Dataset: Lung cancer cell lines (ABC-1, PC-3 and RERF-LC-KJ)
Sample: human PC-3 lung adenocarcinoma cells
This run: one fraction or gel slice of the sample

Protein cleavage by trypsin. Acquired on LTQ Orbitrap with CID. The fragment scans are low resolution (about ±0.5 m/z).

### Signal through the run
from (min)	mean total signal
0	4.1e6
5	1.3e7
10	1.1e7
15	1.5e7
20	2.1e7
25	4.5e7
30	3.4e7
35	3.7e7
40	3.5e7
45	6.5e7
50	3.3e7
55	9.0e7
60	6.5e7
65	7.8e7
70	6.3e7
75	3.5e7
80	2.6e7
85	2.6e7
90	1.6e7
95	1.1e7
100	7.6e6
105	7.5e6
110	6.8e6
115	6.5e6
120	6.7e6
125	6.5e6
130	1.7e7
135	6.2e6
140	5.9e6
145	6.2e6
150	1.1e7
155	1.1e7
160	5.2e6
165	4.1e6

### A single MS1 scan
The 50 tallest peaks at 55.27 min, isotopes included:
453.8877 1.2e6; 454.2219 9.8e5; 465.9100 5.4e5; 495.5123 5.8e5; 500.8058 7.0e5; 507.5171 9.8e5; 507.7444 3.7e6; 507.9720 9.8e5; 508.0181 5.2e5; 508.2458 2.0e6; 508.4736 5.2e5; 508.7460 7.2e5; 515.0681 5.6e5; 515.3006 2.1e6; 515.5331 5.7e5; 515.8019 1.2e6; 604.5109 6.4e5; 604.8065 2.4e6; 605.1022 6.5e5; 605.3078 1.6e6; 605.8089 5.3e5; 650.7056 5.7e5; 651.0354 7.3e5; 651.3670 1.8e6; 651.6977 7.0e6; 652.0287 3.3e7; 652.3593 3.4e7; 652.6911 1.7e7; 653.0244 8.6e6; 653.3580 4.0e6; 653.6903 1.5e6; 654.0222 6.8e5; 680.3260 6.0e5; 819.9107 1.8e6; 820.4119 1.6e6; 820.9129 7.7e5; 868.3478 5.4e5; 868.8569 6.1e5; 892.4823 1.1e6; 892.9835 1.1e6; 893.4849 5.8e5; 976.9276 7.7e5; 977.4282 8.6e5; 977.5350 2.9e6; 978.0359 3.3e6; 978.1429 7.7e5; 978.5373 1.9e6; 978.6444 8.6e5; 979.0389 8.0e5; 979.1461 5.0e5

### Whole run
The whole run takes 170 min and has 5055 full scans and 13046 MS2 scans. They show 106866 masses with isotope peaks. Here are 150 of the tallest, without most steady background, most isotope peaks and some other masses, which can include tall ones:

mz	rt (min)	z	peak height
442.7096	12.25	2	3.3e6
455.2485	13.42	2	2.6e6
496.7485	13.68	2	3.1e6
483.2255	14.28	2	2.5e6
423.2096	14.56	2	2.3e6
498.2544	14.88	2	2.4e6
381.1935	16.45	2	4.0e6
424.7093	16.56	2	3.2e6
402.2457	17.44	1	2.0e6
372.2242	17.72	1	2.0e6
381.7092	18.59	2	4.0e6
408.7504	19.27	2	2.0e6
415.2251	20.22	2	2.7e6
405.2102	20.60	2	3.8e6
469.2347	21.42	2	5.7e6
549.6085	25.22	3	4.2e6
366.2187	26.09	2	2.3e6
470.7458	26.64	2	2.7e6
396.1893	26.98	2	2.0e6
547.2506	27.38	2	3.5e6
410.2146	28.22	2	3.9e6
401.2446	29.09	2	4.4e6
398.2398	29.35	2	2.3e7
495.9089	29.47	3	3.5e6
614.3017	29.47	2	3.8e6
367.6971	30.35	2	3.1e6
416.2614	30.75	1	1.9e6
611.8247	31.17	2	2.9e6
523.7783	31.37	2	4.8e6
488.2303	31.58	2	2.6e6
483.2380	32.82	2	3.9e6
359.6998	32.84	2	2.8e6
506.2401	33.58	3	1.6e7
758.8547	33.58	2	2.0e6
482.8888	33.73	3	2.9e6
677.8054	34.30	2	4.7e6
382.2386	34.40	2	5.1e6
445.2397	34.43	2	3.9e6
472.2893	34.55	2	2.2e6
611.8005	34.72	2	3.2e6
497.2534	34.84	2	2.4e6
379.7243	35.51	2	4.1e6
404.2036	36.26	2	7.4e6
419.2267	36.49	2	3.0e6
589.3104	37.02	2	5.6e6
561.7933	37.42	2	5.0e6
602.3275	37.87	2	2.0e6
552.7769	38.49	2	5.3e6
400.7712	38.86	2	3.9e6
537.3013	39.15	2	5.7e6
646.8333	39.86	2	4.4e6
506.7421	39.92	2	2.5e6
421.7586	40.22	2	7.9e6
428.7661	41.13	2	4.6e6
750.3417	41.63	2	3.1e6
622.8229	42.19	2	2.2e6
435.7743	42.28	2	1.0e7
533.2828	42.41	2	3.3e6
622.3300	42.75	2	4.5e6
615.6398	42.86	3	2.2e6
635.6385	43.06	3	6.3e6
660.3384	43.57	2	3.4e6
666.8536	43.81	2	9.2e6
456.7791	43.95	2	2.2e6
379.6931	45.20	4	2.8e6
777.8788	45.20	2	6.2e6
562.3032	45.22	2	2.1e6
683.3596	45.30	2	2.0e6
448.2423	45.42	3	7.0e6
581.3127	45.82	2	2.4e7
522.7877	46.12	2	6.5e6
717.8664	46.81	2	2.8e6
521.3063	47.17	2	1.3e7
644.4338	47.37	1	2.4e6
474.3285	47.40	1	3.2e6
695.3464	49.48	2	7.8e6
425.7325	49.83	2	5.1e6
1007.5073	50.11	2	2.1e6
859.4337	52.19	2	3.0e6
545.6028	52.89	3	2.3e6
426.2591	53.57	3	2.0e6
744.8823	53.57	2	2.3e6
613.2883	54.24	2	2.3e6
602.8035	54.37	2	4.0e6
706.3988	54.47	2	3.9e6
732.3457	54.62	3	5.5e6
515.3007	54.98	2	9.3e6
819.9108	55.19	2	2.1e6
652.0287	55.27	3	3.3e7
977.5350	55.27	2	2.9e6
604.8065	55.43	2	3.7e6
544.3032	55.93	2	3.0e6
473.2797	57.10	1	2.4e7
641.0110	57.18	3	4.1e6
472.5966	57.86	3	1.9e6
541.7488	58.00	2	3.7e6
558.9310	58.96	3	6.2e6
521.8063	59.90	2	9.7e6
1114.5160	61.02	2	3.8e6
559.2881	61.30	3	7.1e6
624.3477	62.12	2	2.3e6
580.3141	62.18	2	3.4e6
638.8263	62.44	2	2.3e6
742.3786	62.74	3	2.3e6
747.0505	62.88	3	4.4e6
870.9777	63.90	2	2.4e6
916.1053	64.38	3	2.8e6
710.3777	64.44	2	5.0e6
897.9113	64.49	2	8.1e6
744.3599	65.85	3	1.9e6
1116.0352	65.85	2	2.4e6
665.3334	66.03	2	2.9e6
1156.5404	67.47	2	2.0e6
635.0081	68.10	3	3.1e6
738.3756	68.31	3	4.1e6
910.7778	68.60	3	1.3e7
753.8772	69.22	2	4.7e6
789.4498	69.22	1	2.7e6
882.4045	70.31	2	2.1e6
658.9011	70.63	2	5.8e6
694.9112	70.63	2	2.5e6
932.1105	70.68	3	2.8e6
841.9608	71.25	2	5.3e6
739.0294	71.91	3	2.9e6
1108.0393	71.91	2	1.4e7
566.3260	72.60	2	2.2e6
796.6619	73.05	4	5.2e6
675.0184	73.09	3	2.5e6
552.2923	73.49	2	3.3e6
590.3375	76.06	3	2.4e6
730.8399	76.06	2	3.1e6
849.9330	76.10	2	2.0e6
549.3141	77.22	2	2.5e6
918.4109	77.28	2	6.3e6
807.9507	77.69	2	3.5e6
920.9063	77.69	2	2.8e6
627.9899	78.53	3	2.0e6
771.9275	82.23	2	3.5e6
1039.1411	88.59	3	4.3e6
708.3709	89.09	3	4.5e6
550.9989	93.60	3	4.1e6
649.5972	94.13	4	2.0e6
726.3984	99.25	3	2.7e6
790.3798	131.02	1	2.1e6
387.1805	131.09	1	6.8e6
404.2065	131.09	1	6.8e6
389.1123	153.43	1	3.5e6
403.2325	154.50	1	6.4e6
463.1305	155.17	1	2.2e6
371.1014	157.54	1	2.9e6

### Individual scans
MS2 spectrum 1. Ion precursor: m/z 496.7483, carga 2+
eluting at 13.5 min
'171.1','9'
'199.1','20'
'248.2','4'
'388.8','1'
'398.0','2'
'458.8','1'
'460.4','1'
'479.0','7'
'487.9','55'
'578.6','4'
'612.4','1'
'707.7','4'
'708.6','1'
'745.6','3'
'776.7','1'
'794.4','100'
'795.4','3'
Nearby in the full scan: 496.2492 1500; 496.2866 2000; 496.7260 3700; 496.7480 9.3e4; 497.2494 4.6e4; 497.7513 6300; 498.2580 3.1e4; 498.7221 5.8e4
Fragment ions: 248.2 = y2 +TK, 578.6 = y5 +TND, 707.7 = y6 +E, 794.4 = y7 +S, 398.0 = y7^2+, 199.1 = b2 +VV, 745.6 = b7, 612.4 = b6-18, 171.1 = a2, 487.9 = parent-18^2+, 708.6 = y6 isotope, 795.4 = y7 isotope
Best hit: VVSETNDTK, probability 99%
From: Keratin, type I cytoskeletal 18 (KRT18, P05783) (or a close relative)

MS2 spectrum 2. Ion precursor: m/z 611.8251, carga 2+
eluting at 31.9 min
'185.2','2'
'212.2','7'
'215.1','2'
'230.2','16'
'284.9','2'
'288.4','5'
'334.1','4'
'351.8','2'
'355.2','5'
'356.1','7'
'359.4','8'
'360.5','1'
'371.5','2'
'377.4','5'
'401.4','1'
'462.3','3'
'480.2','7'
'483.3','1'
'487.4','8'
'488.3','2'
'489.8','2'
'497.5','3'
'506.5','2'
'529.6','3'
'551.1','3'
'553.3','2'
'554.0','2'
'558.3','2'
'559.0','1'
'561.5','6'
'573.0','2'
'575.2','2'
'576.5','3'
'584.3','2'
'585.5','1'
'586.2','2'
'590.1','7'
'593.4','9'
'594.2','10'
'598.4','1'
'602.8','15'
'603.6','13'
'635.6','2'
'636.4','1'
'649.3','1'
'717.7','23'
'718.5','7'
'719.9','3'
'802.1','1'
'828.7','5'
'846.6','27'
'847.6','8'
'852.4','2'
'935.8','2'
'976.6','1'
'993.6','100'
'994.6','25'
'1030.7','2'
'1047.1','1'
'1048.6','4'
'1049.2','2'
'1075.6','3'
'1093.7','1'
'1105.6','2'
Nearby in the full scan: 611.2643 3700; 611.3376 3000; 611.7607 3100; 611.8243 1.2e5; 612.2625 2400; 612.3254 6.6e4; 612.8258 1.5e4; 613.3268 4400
Fragment ions: 288.4 = y2 +LR, 487.4 = y4 +QA, 717.7 = y6 +TE, 846.6 = y7 +E, 993.6 = y8 +F, 497.5 = y8^2+, 561.5 = y9^2+ +K, 230.2 = b2 +TK, 377.4 = b3 +F, 506.5 = b4 +E, 1048.6 = b9, 828.7 = y7-18, 212.2 = b2-18, 1030.7 = b9-18, 359.4 = y3 or y6^2+, 602.8 = parent-18^2+, 488.3 = y4 isotope, 994.6 = y8 isotope
Best hit: TKFETEQALR, probability 99%
From: Keratin, type I cytoskeletal 19 (KRT19, P08727) (or a close relative)

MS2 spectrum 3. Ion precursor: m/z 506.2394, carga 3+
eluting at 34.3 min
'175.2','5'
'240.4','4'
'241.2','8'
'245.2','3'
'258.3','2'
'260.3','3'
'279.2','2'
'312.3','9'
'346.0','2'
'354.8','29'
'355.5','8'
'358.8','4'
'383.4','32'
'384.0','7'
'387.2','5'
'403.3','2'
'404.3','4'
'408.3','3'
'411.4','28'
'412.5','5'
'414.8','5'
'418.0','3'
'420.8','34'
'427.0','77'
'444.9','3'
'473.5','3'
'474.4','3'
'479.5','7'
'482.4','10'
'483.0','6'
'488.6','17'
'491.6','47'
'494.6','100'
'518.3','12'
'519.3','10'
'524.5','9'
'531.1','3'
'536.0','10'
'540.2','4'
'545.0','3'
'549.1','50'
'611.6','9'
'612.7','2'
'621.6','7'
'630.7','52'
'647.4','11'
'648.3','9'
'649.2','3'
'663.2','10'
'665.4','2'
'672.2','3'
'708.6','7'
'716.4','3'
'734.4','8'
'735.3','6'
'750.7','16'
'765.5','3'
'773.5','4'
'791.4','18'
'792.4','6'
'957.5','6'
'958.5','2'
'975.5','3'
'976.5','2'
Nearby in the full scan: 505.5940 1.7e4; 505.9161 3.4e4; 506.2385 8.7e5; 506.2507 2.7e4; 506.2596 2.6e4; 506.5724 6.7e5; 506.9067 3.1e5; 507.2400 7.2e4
Fragment ions: 175.2 = y1 +R, 312.3 = y2 +H, 411.4 = y3 +V, 524.5 = y4 +I, 611.6 = y5 +S, 708.6 = y6 +P, 354.8 = y6^2+, 765.5 = y7 +G, 383.4 = y7^2+, 427.0 = y8^2+ +S, 491.6 = y9^2+ +E, 549.1 = y10^2+ +D, 630.7 = y11^2+ +Y, 420.8 = y11^3+, 258.3 = b2 +QE, 536.0 = b4 +YD, 665.4 = b5 +E, 482.4 = y9-18^2+, 241.2 = b2-17, 404.3 = b3-17, 518.3 = b4-18, 647.4 = b5-18, 734.4 = b6-18, 791.4 = b7-18, 975.5 = b9-18, 663.2 = b12-18^2+, 412.5 = y3 isotope, 612.7 = y5 isotope
Best hit: QEYDESGPSIVHR, probability 99%
From: Actin, cytoplasmic 2 (ACTG1, P63261) (or a close relative)

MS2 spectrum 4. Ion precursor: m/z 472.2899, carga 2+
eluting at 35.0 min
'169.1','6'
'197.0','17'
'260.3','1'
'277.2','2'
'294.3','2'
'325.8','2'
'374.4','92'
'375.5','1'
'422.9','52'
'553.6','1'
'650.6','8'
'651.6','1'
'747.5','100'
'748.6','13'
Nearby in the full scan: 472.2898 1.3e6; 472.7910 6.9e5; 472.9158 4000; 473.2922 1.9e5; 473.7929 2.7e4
Fragment ions: 650.6 = y6, 747.5 = y7 +P, 374.4 = y7^2+, 422.9 = y8^2+ +P, 197.0 = b2 +VP, 294.3 = b3 +P, 169.1 = a2, 651.6 = y6 isotope, 748.6 = y7 isotope
Best hit: VPPPPPIAR, probability 99%
From: Heterogeneous nuclear ribonucleoproteins C1/C2 (HNRNPC, P07910)

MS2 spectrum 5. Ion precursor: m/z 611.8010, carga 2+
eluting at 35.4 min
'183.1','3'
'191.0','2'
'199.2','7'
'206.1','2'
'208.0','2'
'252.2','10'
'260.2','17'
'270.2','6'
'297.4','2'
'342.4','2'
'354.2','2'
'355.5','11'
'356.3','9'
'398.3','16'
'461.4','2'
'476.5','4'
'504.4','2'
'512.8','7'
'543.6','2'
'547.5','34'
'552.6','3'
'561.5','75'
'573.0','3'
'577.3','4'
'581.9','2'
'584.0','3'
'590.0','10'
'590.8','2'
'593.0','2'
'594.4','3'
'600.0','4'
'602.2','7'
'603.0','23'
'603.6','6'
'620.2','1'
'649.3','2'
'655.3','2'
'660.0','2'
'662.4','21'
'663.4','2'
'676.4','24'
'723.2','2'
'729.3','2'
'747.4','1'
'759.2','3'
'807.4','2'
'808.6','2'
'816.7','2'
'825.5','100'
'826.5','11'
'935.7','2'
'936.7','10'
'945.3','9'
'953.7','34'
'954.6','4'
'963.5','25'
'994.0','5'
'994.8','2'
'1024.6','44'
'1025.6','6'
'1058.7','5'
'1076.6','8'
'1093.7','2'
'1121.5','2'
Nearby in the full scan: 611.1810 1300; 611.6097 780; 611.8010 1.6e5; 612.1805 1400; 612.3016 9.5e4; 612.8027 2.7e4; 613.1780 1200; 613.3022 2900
Fragment ions: 260.2 = y2 +LK, 476.5 = y4 +SE, 547.5 = y5 +A, 662.4 = y6 +D, 825.5 = y7 +Y, 953.7 = y8 +Q, 1024.6 = y9 +A, 512.8 = y9^2+, 199.2 = b2 +TP, 270.2 = b3 +A, 398.3 = b4 +Q, 676.4 = b6 +YD, 747.4 = b7 +A, 963.5 = b9 +SE, 1076.6 = b10 +L, 252.2 = b3-18, 945.3 = b9-18, 1058.7 = b10-18, 561.5 = y10^2+ or b5, 603.0 = parent-18^2+, 663.4 = y6 isotope, 826.5 = y7 isotope, 954.6 = y8 isotope, 1025.6 = y9 isotope
Best hit: TPAQYDASELK, probability 99%
From: Annexin A2 (ANXA2, P07355) (or a close relative)

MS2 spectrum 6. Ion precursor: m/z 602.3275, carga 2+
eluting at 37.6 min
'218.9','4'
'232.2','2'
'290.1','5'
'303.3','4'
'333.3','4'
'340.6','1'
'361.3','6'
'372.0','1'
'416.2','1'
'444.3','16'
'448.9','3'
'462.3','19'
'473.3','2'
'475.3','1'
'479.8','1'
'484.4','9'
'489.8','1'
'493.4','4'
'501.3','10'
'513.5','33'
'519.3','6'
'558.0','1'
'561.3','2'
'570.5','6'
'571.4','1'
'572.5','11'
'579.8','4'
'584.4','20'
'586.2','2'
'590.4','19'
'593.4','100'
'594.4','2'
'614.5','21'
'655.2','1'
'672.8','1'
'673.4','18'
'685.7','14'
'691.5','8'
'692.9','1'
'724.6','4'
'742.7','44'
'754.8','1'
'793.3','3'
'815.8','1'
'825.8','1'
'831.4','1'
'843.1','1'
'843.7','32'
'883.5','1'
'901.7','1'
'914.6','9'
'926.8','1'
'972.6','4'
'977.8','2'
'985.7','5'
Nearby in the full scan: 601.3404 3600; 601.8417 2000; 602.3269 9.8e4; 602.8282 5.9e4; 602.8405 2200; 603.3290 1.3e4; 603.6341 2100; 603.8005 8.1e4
Fragment ions: 303.3 = y3 +AGR, 513.5 = y5 +PI, 614.5 = y6 +T, 685.7 = y7 +A, 742.7 = y8 +G, 843.7 = y9 +T, 914.6 = y10 +A, 985.7 = y11 +A, 493.4 = y11^2+, 290.1 = b3 +FAA, 361.3 = b4 +A, 462.3 = b5 +T, 519.3 = b6 +G, 590.4 = b7 +A, 691.5 = b8 +T, 972.6 = b11 +PIA, 724.6 = y8-18, 448.9 = y10-18^2+, 484.4 = y11-18^2+, 444.3 = b5-18, 501.3 = b6-18, 572.5 = b7-18, 673.4 = b8-18, 333.3 = a4, 593.4 = parent-18^2+
Best hit: FAAATGATPIAGR, probability 99%
From: Small ribosomal subunit protein uS2 (RPSA, P08865) (or a close relative)

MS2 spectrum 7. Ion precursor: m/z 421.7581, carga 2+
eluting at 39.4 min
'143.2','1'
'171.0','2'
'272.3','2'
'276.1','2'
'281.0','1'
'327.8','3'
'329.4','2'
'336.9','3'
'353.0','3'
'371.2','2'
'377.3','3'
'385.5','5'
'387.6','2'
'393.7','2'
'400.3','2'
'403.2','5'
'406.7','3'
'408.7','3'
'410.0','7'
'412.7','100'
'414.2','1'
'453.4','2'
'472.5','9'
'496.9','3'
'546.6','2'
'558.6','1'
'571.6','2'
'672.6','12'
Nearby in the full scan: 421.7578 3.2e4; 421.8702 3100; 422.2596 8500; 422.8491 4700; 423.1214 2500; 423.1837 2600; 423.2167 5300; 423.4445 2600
Fragment ions: 385.5 = y3 +LPR, 472.5 = y4 +S, 672.6 = y6 +TV, 336.9 = y6^2+, 412.7 = parent-18^2+
Best hit: VATVSLPR, probability 98%
From: Trypsin (P00761, Sus scrofa), a common contaminant

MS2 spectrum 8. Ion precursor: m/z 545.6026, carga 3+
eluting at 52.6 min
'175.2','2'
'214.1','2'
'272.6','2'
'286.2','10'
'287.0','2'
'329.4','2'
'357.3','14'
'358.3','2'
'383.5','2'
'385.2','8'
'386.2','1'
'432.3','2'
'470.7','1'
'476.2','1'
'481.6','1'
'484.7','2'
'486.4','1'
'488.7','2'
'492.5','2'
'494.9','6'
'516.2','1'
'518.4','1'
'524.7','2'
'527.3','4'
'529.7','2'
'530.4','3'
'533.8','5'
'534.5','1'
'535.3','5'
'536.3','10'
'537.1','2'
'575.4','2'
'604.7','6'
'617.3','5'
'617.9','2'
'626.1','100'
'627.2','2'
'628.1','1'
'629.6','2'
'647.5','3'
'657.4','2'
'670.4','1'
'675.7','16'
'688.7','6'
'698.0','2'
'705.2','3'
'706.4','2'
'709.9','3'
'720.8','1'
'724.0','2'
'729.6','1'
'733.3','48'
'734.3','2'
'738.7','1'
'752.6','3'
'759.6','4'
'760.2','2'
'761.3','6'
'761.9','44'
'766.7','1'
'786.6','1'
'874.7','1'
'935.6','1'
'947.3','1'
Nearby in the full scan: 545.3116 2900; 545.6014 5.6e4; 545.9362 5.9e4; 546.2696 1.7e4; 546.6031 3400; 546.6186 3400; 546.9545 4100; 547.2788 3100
Fragment ions: 175.2 = y1 +R, 383.5 = y3 +AH, 759.6 = y7, 494.9 = y9^2+ +ND, 626.1 = y11^2+ +YV, 675.7 = y12^2+ +V, 733.3 = y13^2+ +D, 286.2 = b3 +LGD, 385.2 = b4 +V, 647.5 = b6 +YV, 724.0 = y13-18^2+, 530.4 = b5-18, 357.3 = a4 or y10-18^3+, 386.2 = b4 isotope
Best hit: LGDVYVNDAFGTAHR, probability 99%
From: Phosphoglycerate kinase 1 (PGK1, P00558) (or a close relative)

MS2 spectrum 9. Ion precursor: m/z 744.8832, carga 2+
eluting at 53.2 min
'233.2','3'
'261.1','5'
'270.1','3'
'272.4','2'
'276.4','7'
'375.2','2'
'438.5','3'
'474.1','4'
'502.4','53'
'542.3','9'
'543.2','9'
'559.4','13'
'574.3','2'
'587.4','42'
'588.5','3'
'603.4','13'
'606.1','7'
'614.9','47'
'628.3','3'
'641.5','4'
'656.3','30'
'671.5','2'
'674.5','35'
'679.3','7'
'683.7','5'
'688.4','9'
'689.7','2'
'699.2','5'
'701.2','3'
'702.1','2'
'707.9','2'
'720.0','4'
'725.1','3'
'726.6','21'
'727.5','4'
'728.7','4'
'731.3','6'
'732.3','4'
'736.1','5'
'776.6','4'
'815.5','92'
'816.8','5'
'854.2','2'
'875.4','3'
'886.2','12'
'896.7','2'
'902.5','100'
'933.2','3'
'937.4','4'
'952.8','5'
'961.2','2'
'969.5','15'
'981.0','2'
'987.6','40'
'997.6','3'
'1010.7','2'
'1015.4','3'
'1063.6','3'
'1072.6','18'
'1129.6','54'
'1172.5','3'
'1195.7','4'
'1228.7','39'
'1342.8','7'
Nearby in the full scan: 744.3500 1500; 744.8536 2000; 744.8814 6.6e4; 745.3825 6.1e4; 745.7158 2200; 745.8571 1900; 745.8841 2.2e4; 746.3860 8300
Fragment ions: 276.4 = y2 +EK, 502.4 = y4 +PE, 603.4 = y5 +T, 815.5 = y7 +PD, 902.5 = y8 +S, 1072.6 = y10 +GL, 1129.6 = y11 +G, 1228.7 = y12 +V, 614.9 = y12^2+, 688.4 = y13^2+ +F, 587.4 = b6, 674.5 = b7 +S, 987.6 = b10 +PDT, 1342.8 = b13 +PEE, 997.6 = y9-18, 969.5 = b10-18, 1195.7 = b12-18, 233.2 = a2, 559.4 = a6, 736.1 = parent-18^2+, 588.5 = b6 isotope
Best hit: IFVGGLSPDTPEEK, probability 99%
From: Heterogeneous nuclear ribonucleoprotein D0 (HNRNPD, Q14103)

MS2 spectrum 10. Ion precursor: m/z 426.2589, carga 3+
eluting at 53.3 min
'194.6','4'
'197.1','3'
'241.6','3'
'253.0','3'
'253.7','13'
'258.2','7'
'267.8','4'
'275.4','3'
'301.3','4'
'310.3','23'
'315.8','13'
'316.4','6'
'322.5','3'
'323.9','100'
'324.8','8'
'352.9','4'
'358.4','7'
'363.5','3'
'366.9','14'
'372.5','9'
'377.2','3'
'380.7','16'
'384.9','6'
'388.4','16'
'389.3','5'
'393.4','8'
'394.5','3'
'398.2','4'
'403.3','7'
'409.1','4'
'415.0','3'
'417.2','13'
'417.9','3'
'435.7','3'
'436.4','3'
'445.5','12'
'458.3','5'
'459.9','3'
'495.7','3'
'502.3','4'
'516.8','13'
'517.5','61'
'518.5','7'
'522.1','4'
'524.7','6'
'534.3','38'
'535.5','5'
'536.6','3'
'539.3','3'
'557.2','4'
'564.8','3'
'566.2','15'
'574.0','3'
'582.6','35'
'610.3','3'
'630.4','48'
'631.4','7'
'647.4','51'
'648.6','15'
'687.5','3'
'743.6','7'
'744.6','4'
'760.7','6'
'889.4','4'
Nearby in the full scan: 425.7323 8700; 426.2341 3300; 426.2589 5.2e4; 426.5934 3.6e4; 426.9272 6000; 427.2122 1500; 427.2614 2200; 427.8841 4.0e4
Fragment ions: 388.4 = y3 +IQK, 517.5 = y4 +E, 630.4 = y5 +L, 315.8 = y5^2+, 743.6 = y6 +L, 372.5 = y6^2+, 582.6 = y10^2+, 647.4 = b6, 323.9 = b6^2+, 380.7 = b7^2+ +L, 889.4 = b8 +E, 445.5 = b8^2+, 566.2 = b10^2+ +IQ, 417.2 = b4-18, 534.3 = b5 or y9^2+, 389.3 = y3 isotope, 518.5 = y4 isotope, 631.4 = y5 isotope, 648.6 = b6 isotope
Best hit: LPHSVLLEIQK, probability 99%
From: Phosphoserine aminotransferase (PSAT1, Q9Y617)

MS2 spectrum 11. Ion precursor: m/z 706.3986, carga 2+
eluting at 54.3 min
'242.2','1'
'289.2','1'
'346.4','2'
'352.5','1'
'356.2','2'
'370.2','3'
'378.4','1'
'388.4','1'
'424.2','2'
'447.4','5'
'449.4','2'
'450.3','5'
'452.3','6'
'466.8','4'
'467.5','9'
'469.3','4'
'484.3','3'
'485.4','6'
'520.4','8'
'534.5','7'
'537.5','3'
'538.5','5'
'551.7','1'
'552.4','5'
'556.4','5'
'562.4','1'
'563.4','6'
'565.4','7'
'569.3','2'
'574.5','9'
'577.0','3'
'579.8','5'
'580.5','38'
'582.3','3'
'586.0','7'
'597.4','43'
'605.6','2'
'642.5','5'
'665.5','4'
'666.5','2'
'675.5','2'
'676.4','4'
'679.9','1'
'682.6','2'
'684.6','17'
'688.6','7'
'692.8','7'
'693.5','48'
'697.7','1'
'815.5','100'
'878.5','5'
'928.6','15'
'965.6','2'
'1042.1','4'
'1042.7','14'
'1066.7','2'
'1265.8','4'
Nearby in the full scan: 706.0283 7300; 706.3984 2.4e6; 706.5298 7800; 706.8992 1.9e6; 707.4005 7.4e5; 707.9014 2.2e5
Fragment ions: 289.2 = y3 +AAK, 346.4 = y4 +G, 447.4 = y5 +T, 815.5 = y9, 928.6 = y10 +I, 1042.7 = y11 +N, 586.0 = y12^2+ +Q, 642.5 = y13^2+ +L, 242.2 = b3 +GAL, 370.2 = b4 +Q, 484.3 = b5 +N, 597.4 = b6 +I, 878.5 = b9 +IPA, 965.6 = b10 +S, 1066.7 = b11 +T, 467.5 = b5-17, 580.5 = b6-17, 693.5 = b7-17
Best hit: GALQNIIPASTGAAK, probability 99%
From: Glyceraldehyde-3-phosphate dehydrogenase (GAPDH, P04406)

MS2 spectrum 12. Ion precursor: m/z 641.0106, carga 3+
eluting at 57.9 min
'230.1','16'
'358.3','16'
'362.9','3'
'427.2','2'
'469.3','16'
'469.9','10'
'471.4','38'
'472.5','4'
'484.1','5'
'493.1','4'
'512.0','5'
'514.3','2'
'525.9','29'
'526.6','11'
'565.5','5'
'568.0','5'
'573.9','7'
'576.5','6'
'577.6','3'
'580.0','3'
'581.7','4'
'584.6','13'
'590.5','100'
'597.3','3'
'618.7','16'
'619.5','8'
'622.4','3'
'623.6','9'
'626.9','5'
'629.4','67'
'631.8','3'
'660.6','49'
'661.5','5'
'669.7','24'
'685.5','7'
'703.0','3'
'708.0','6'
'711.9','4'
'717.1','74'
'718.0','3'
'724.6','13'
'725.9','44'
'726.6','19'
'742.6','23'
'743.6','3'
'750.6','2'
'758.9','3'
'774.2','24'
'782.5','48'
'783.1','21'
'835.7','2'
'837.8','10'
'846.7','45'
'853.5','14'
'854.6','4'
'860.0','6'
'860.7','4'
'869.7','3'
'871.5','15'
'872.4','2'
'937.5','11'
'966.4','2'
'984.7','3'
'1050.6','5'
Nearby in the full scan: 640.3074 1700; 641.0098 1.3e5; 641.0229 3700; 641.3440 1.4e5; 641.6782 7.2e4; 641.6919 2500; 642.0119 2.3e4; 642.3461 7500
Fragment ions: 230.1 = y2 +PN, 358.3 = y3 +K, 471.4 = y4 +L, 584.6 = y5 +L, 685.5 = y6 +T, 742.6 = y7 +G, 871.5 = y8 +E, 984.7 = y9 +L, 493.1 = y9^2+, 937.5 = b8, 469.3 = b8^2+, 1050.6 = b9 +L, 525.9 = b9^2+, 590.5 = b10^2+ +E, 618.7 = b11^2+ +G, 669.7 = b12^2+ +T, 725.9 = b13^2+ +L, 782.5 = b14^2+ +L, 846.7 = b15^2+ +K, 724.6 = y7-18, 853.5 = y8-18, 660.6 = b12-18^2+, 717.1 = b13-18^2+, 472.5 = y4 isotope, 743.6 = y7 isotope, 854.6 = y8-18 isotope, 872.4 = y8 isotope
Best hit: ALSDHHIYLEGTLLKPN, probability 99%
From: Fructose-bisphosphate aldolase A (ALDOA, P04075)

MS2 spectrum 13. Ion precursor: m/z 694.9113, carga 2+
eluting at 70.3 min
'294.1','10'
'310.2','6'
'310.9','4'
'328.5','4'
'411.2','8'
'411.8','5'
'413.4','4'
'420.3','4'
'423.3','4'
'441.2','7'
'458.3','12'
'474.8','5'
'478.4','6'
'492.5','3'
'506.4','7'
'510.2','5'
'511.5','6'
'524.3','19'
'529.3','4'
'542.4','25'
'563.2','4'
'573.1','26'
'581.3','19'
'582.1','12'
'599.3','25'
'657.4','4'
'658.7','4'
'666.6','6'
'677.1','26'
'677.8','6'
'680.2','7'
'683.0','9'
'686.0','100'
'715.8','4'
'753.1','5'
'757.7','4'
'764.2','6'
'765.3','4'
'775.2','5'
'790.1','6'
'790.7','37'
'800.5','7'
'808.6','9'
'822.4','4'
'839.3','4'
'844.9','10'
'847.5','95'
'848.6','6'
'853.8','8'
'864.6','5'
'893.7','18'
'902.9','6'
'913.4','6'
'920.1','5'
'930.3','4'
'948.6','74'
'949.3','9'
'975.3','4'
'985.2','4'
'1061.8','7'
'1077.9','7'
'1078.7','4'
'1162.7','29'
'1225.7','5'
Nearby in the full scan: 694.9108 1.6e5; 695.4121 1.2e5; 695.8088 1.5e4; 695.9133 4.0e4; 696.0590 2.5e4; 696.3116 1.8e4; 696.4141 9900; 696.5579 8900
Fragment ions: 294.1 = y2 +FK, 478.4 = y4 +AI, 790.7 = y7 +PTN, 847.5 = y8 +G, 948.6 = y9 +T, 474.8 = y9^2+, 1162.7 = y11 +TL, 441.2 = b4, 542.4 = b5 +T, 599.3 = b6 +G, 573.1 = y11-18^2+, 310.2 = b3-18, 423.3 = b4-18, 524.3 = b5-18, 581.3 = b6-18, 893.7 = b9-18, 1225.7 = b12-17, 413.4 = a4, 686.0 = parent-18^2+, 848.6 = y8 isotope
Best hit: IITLTGPTNAIFK, probability 99%
From: Poly(rC)-binding protein 1 (PCBP1, Q15365)

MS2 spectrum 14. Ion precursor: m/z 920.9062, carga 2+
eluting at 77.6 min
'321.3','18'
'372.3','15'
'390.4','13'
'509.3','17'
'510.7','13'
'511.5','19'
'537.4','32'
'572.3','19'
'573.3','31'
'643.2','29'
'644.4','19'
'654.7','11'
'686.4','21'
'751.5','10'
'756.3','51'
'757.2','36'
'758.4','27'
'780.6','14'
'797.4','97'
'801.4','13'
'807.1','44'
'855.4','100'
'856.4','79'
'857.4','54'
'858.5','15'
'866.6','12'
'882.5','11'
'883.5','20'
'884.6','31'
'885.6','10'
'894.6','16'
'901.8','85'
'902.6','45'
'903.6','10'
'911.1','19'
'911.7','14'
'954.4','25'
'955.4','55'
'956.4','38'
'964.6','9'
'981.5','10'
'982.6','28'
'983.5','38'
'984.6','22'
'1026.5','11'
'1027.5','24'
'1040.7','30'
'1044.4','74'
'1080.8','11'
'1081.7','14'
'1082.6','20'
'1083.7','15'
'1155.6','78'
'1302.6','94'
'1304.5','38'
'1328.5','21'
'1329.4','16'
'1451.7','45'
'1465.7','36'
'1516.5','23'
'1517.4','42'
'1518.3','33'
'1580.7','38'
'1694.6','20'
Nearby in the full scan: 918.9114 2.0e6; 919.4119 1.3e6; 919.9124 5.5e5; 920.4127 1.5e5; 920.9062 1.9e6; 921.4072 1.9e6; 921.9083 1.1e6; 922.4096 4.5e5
Fragment ions: 390.4 = y3 +ENK, 537.4 = y4 +F, 797.4 = y6 +PY, 1040.7 = y8 +EN, 1155.6 = y9 +D, 1302.6 = y10 +F, 1465.7 = y11 +Y, 807.1 = y12^2+ +F, 686.4 = b5, 801.4 = b6 +D, 1044.4 = b8 +EN, 1304.5 = b10 +PY, 1451.7 = b11 +F, 1580.7 = b12 +E, 372.3 = y3-18, 1026.5 = b8-18, 1027.5 = b8-17
Best hit: IDFYFDENPYFENK, probability 99%
From: Protein SET (SET, Q01105) (or a close relative)

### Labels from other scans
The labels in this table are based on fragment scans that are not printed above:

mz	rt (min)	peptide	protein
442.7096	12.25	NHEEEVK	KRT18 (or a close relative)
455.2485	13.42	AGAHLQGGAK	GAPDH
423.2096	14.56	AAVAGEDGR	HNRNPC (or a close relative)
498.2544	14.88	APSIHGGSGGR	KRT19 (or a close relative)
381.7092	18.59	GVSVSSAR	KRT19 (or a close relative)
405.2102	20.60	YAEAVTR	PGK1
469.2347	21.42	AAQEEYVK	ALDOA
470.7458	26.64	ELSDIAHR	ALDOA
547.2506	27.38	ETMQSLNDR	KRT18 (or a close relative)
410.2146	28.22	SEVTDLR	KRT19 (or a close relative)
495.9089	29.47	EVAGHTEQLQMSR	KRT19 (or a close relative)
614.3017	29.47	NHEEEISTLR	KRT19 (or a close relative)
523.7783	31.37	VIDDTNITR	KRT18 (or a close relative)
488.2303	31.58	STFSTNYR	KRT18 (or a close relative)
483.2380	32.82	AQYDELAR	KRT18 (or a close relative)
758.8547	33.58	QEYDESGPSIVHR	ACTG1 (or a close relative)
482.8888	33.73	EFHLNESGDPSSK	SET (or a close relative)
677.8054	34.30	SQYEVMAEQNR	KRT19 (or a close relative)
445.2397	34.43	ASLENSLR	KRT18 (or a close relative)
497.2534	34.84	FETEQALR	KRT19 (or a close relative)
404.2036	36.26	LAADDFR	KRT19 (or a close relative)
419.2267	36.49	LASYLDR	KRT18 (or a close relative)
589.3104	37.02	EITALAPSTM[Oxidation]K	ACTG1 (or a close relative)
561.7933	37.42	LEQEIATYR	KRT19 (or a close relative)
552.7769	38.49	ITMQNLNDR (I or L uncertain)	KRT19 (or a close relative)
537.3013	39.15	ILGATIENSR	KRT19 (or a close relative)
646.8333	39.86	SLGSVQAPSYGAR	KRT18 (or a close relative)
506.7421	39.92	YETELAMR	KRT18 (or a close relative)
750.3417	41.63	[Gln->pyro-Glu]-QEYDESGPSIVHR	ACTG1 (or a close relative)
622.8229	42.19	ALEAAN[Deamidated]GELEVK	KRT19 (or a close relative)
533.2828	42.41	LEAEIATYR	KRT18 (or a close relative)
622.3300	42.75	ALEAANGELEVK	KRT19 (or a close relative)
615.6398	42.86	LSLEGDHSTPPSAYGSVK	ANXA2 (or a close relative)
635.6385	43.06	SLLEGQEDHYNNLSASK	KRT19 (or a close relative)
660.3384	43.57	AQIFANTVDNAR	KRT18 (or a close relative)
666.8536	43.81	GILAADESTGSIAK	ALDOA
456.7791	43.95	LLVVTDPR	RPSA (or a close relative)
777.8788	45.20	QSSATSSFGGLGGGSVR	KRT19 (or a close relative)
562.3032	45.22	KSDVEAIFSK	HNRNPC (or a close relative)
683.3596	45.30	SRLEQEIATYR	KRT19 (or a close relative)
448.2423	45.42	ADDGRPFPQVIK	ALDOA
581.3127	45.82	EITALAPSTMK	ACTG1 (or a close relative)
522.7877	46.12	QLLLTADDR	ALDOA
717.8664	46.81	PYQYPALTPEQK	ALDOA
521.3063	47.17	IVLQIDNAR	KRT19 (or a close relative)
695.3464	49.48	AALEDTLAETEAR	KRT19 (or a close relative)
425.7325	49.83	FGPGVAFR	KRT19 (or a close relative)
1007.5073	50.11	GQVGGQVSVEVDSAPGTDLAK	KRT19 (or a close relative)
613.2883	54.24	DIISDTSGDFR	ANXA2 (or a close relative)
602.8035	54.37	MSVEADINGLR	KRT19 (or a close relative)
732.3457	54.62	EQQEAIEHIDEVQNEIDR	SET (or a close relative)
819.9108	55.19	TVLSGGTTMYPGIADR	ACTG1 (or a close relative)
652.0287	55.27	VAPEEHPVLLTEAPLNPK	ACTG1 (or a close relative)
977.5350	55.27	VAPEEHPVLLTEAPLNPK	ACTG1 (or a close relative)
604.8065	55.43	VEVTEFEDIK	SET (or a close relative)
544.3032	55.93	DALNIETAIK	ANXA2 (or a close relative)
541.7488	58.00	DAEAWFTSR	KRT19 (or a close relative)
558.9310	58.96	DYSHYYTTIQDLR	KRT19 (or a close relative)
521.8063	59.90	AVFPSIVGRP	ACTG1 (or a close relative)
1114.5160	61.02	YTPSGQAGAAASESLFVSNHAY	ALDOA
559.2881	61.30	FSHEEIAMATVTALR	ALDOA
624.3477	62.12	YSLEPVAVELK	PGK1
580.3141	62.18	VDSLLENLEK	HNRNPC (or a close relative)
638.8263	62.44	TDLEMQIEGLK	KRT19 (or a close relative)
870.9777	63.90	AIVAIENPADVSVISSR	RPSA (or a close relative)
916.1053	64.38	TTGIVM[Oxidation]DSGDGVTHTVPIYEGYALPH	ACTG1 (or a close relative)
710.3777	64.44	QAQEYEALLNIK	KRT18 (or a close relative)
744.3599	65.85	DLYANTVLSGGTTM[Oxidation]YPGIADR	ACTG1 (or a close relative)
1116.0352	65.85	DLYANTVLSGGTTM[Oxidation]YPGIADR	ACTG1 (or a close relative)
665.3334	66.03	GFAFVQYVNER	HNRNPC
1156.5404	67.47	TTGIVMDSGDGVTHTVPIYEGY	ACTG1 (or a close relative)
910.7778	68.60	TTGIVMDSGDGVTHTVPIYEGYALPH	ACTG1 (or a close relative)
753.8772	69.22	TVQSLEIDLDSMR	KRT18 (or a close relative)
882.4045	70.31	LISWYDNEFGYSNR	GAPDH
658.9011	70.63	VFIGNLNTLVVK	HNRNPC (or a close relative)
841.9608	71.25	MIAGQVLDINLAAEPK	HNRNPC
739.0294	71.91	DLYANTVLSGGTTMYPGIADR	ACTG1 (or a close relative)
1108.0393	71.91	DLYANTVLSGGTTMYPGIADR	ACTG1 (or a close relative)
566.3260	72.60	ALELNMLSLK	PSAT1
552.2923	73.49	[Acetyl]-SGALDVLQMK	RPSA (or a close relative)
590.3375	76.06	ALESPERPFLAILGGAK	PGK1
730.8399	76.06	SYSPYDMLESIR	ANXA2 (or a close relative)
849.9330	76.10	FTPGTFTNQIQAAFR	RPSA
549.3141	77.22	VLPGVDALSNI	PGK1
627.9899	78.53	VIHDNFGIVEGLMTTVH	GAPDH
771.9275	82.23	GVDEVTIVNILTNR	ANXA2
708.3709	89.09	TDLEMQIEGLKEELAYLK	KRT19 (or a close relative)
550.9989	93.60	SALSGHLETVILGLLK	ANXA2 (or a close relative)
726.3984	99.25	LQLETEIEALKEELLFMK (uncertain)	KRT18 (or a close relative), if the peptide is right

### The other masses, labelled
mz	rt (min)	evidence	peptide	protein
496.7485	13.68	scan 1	VVSETNDTK	KRT18 (or a close relative)
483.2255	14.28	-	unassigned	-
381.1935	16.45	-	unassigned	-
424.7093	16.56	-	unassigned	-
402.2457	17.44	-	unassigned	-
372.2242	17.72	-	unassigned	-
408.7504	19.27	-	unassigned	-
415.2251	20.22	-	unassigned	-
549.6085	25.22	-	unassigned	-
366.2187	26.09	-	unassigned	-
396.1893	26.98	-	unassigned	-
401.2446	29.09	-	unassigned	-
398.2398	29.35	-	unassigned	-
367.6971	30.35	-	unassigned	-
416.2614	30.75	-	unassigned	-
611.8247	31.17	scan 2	TKFETEQALR	KRT19 (or a close relative)
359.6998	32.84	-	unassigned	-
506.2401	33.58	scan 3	QEYDESGPSIVHR	ACTG1 (or a close relative)
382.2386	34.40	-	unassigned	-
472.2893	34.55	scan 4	VPPPPPIAR	HNRNPC
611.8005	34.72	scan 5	TPAQYDASELK	ANXA2 (or a close relative)
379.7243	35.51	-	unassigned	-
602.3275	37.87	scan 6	FAAATGATPIAGR	RPSA (or a close relative)
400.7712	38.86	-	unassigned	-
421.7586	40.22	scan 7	VATVSLPR	Trypsin (P00761) of Sus scrofa, a contaminant
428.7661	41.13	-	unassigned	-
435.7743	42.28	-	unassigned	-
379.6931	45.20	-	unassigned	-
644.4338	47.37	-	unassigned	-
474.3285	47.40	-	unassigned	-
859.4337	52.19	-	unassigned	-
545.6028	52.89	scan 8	LGDVYVNDAFGTAHR	PGK1 (or a close relative)
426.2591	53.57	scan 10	LPHSVLLEIQK	PSAT1
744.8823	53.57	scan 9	IFVGGLSPDTPEEK	HNRNPD
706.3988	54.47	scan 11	GALQNIIPASTGAAK	GAPDH
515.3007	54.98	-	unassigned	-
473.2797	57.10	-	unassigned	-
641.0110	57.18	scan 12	ALSDHHIYLEGTLLKPN	ALDOA
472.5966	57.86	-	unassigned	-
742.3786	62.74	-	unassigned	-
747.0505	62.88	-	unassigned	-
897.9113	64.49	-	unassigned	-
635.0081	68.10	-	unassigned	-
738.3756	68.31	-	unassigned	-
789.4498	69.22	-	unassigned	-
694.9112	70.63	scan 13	IITLTGPTNAIFK	PCBP1
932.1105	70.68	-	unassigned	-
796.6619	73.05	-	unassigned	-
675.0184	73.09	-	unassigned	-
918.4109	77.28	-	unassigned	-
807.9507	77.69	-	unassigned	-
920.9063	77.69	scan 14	IDFYFDENPYFENK	SET (or a close relative)
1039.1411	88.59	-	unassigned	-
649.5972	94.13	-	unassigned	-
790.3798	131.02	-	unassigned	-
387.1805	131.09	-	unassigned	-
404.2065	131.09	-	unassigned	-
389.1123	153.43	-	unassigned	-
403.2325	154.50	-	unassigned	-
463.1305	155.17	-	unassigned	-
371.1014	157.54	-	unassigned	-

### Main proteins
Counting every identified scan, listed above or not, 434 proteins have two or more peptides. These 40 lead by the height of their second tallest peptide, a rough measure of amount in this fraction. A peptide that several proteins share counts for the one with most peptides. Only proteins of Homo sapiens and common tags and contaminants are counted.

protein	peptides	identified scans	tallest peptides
Actin, cytoplasmic 2 (ACTG1, P63261)	40	333	3.3e7 2.7e7 2.4e7
Fructose-bisphosphate aldolase A (ALDOA, P04075)	27	84	9.4e6 9.2e6 7.1e6
Keratin, type I cytoskeletal 19 (KRT19, P08727)	52	155	1.3e7 7.8e6 7.4e6
Protein SET (SET, Q01105)	21	31	5.6e6 5.5e6 3.7e6
Heterogeneous nuclear ribonucleoproteins C1/C2 (HNRNPC, P07910)	19	39	5.8e6 5.3e6 3.4e6
Keratin, type I cytoskeletal 18 (KRT18, P05783)	34	94	5.0e6 4.8e6 4.7e6
Annexin A2 (ANXA2, P07355)	22	54	4.1e6 3.5e6 3.2e6
Glyceraldehyde-3-phosphate dehydrogenase (GAPDH, P04406)	21	46	3.9e6 3.5e6 2.6e6
Trypsin (P00761, Sus scrofa), a common contaminant	7	18	7.9e6 3.4e6 1.2e6
Phosphoglycerate kinase 1 (PGK1, P00558)	25	47	3.8e6 2.5e6 2.4e6
Small ribosomal subunit protein uS2 (RPSA, P08865)	17	27	3.3e6 2.4e6 2.2e6
Phosphoserine aminotransferase (PSAT1, Q9Y617)	19	26	2.2e6 2.0e6 1.8e6
Isocitrate dehydrogenase [NADP], mitochondrial (IDH2, P48735)	22	35	1.8e6 1.7e6 1.7e6
Heterogeneous nuclear ribonucleoproteins A2/B1 (HNRNPA2B1, P22626)	16	29	1.8e6 1.7e6 1.4e6
Heterogeneous nuclear ribonucleoprotein A3 (HNRNPA3, P51991)	11	19	1.6e6 1.3e6 9.2e5
Heterogeneous nuclear ribonucleoprotein D0 (HNRNPD, Q14103)	12	17	2.3e6 1.3e6 1.3e6
L-lactate dehydrogenase B chain (LDHB, P07195)	14	20	1.3e6 1.2e6 9.9e5
Keratin, type II cytoskeletal 8 (KRT8, P05787)	27	33	1.1e6 1.0e6 7.1e5
Interleukin enhancer-binding factor 2 (ILF2, Q12905)	14	21	1.3e6 1.0e6 9.8e5
L-lactate dehydrogenase A chain (LDHA, P00338)	11	16	1.5e6 1.0e6 8.9e5
Transaldolase (TALDO1, P37837)	14	23	1.9e6 9.7e5 8.0e5
Poly(rC)-binding protein 1 (PCBP1, Q15365)	15	33	2.5e6 9.5e5 8.4e5
Elongation factor Tu, mitochondrial (TUFM, P49411)	22	29	9.0e5 9.0e5 5.9e5
Reticulocalbin-1 (RCN1, Q15293)	14	20	1.3e6 9.0e5 7.9e5
Isocitrate dehydrogenase [NADP] cytoplasmic (IDH1, O75874)	16	30	8.9e5 8.3e5 6.4e5
Farnesyl pyrophosphate synthase (FDPS, P14324)	9	12	1.2e6 8.1e5 6.8e5
Elongation factor 1-alpha 1 (EEF1A1, P68104) (or a close relative)	11	23	1.0e6 7.9e5 7.5e5
Aspartate aminotransferase, mitochondrial (GOT2, P00505)	16	21	1.2e6 7.9e5 7.7e5
Annexin A1 (ANXA1, P04083)	13	19	9.7e5 7.7e5 7.6e5
DnaJ homolog subfamily B member 11 (DNAJB11, Q9UBS4)	11	15	7.5e5 6.8e5 4.2e5
Heterogeneous nuclear ribonucleoprotein A/B (HNRNPAB, Q99729)	8	12	1.3e6 6.7e5 6.7e5
Heterogeneous nuclear ribonucleoprotein A1 (HNRNPA1, P09651) (or a close relative)	9	10	7.8e5 6.7e5 5.4e5
Nucleophosmin (NPM1, P06748)	7	12	9.3e5 6.0e5 3.9e5
Argininosuccinate synthase (ASS1, P00966)	16	24	9.7e5 5.9e5 5.3e5
RNA-binding motif protein, X chromosome (RBMX, P38159)	16	19	6.0e5 5.8e5 4.0e5
Malate dehydrogenase, mitochondrial (MDH2, P40926)	12	15	8.6e5 5.7e5 4.8e5
Calumenin (CALU, O43852)	18	24	6.2e5 5.5e5 4.9e5
Cytochrome b-c1 complex subunit 2, mitochondrial (UQCRC2, P22695)	13	21	6.1e5 5.4e5 4.6e5
Adenosylhomocysteinase (AHCY, P23526)	17	23	6.0e5 5.3e5 5.1e5
Erlin-1 (ERLIN1, O75477)	10	12	5.3e5 5.1e5 3.5e5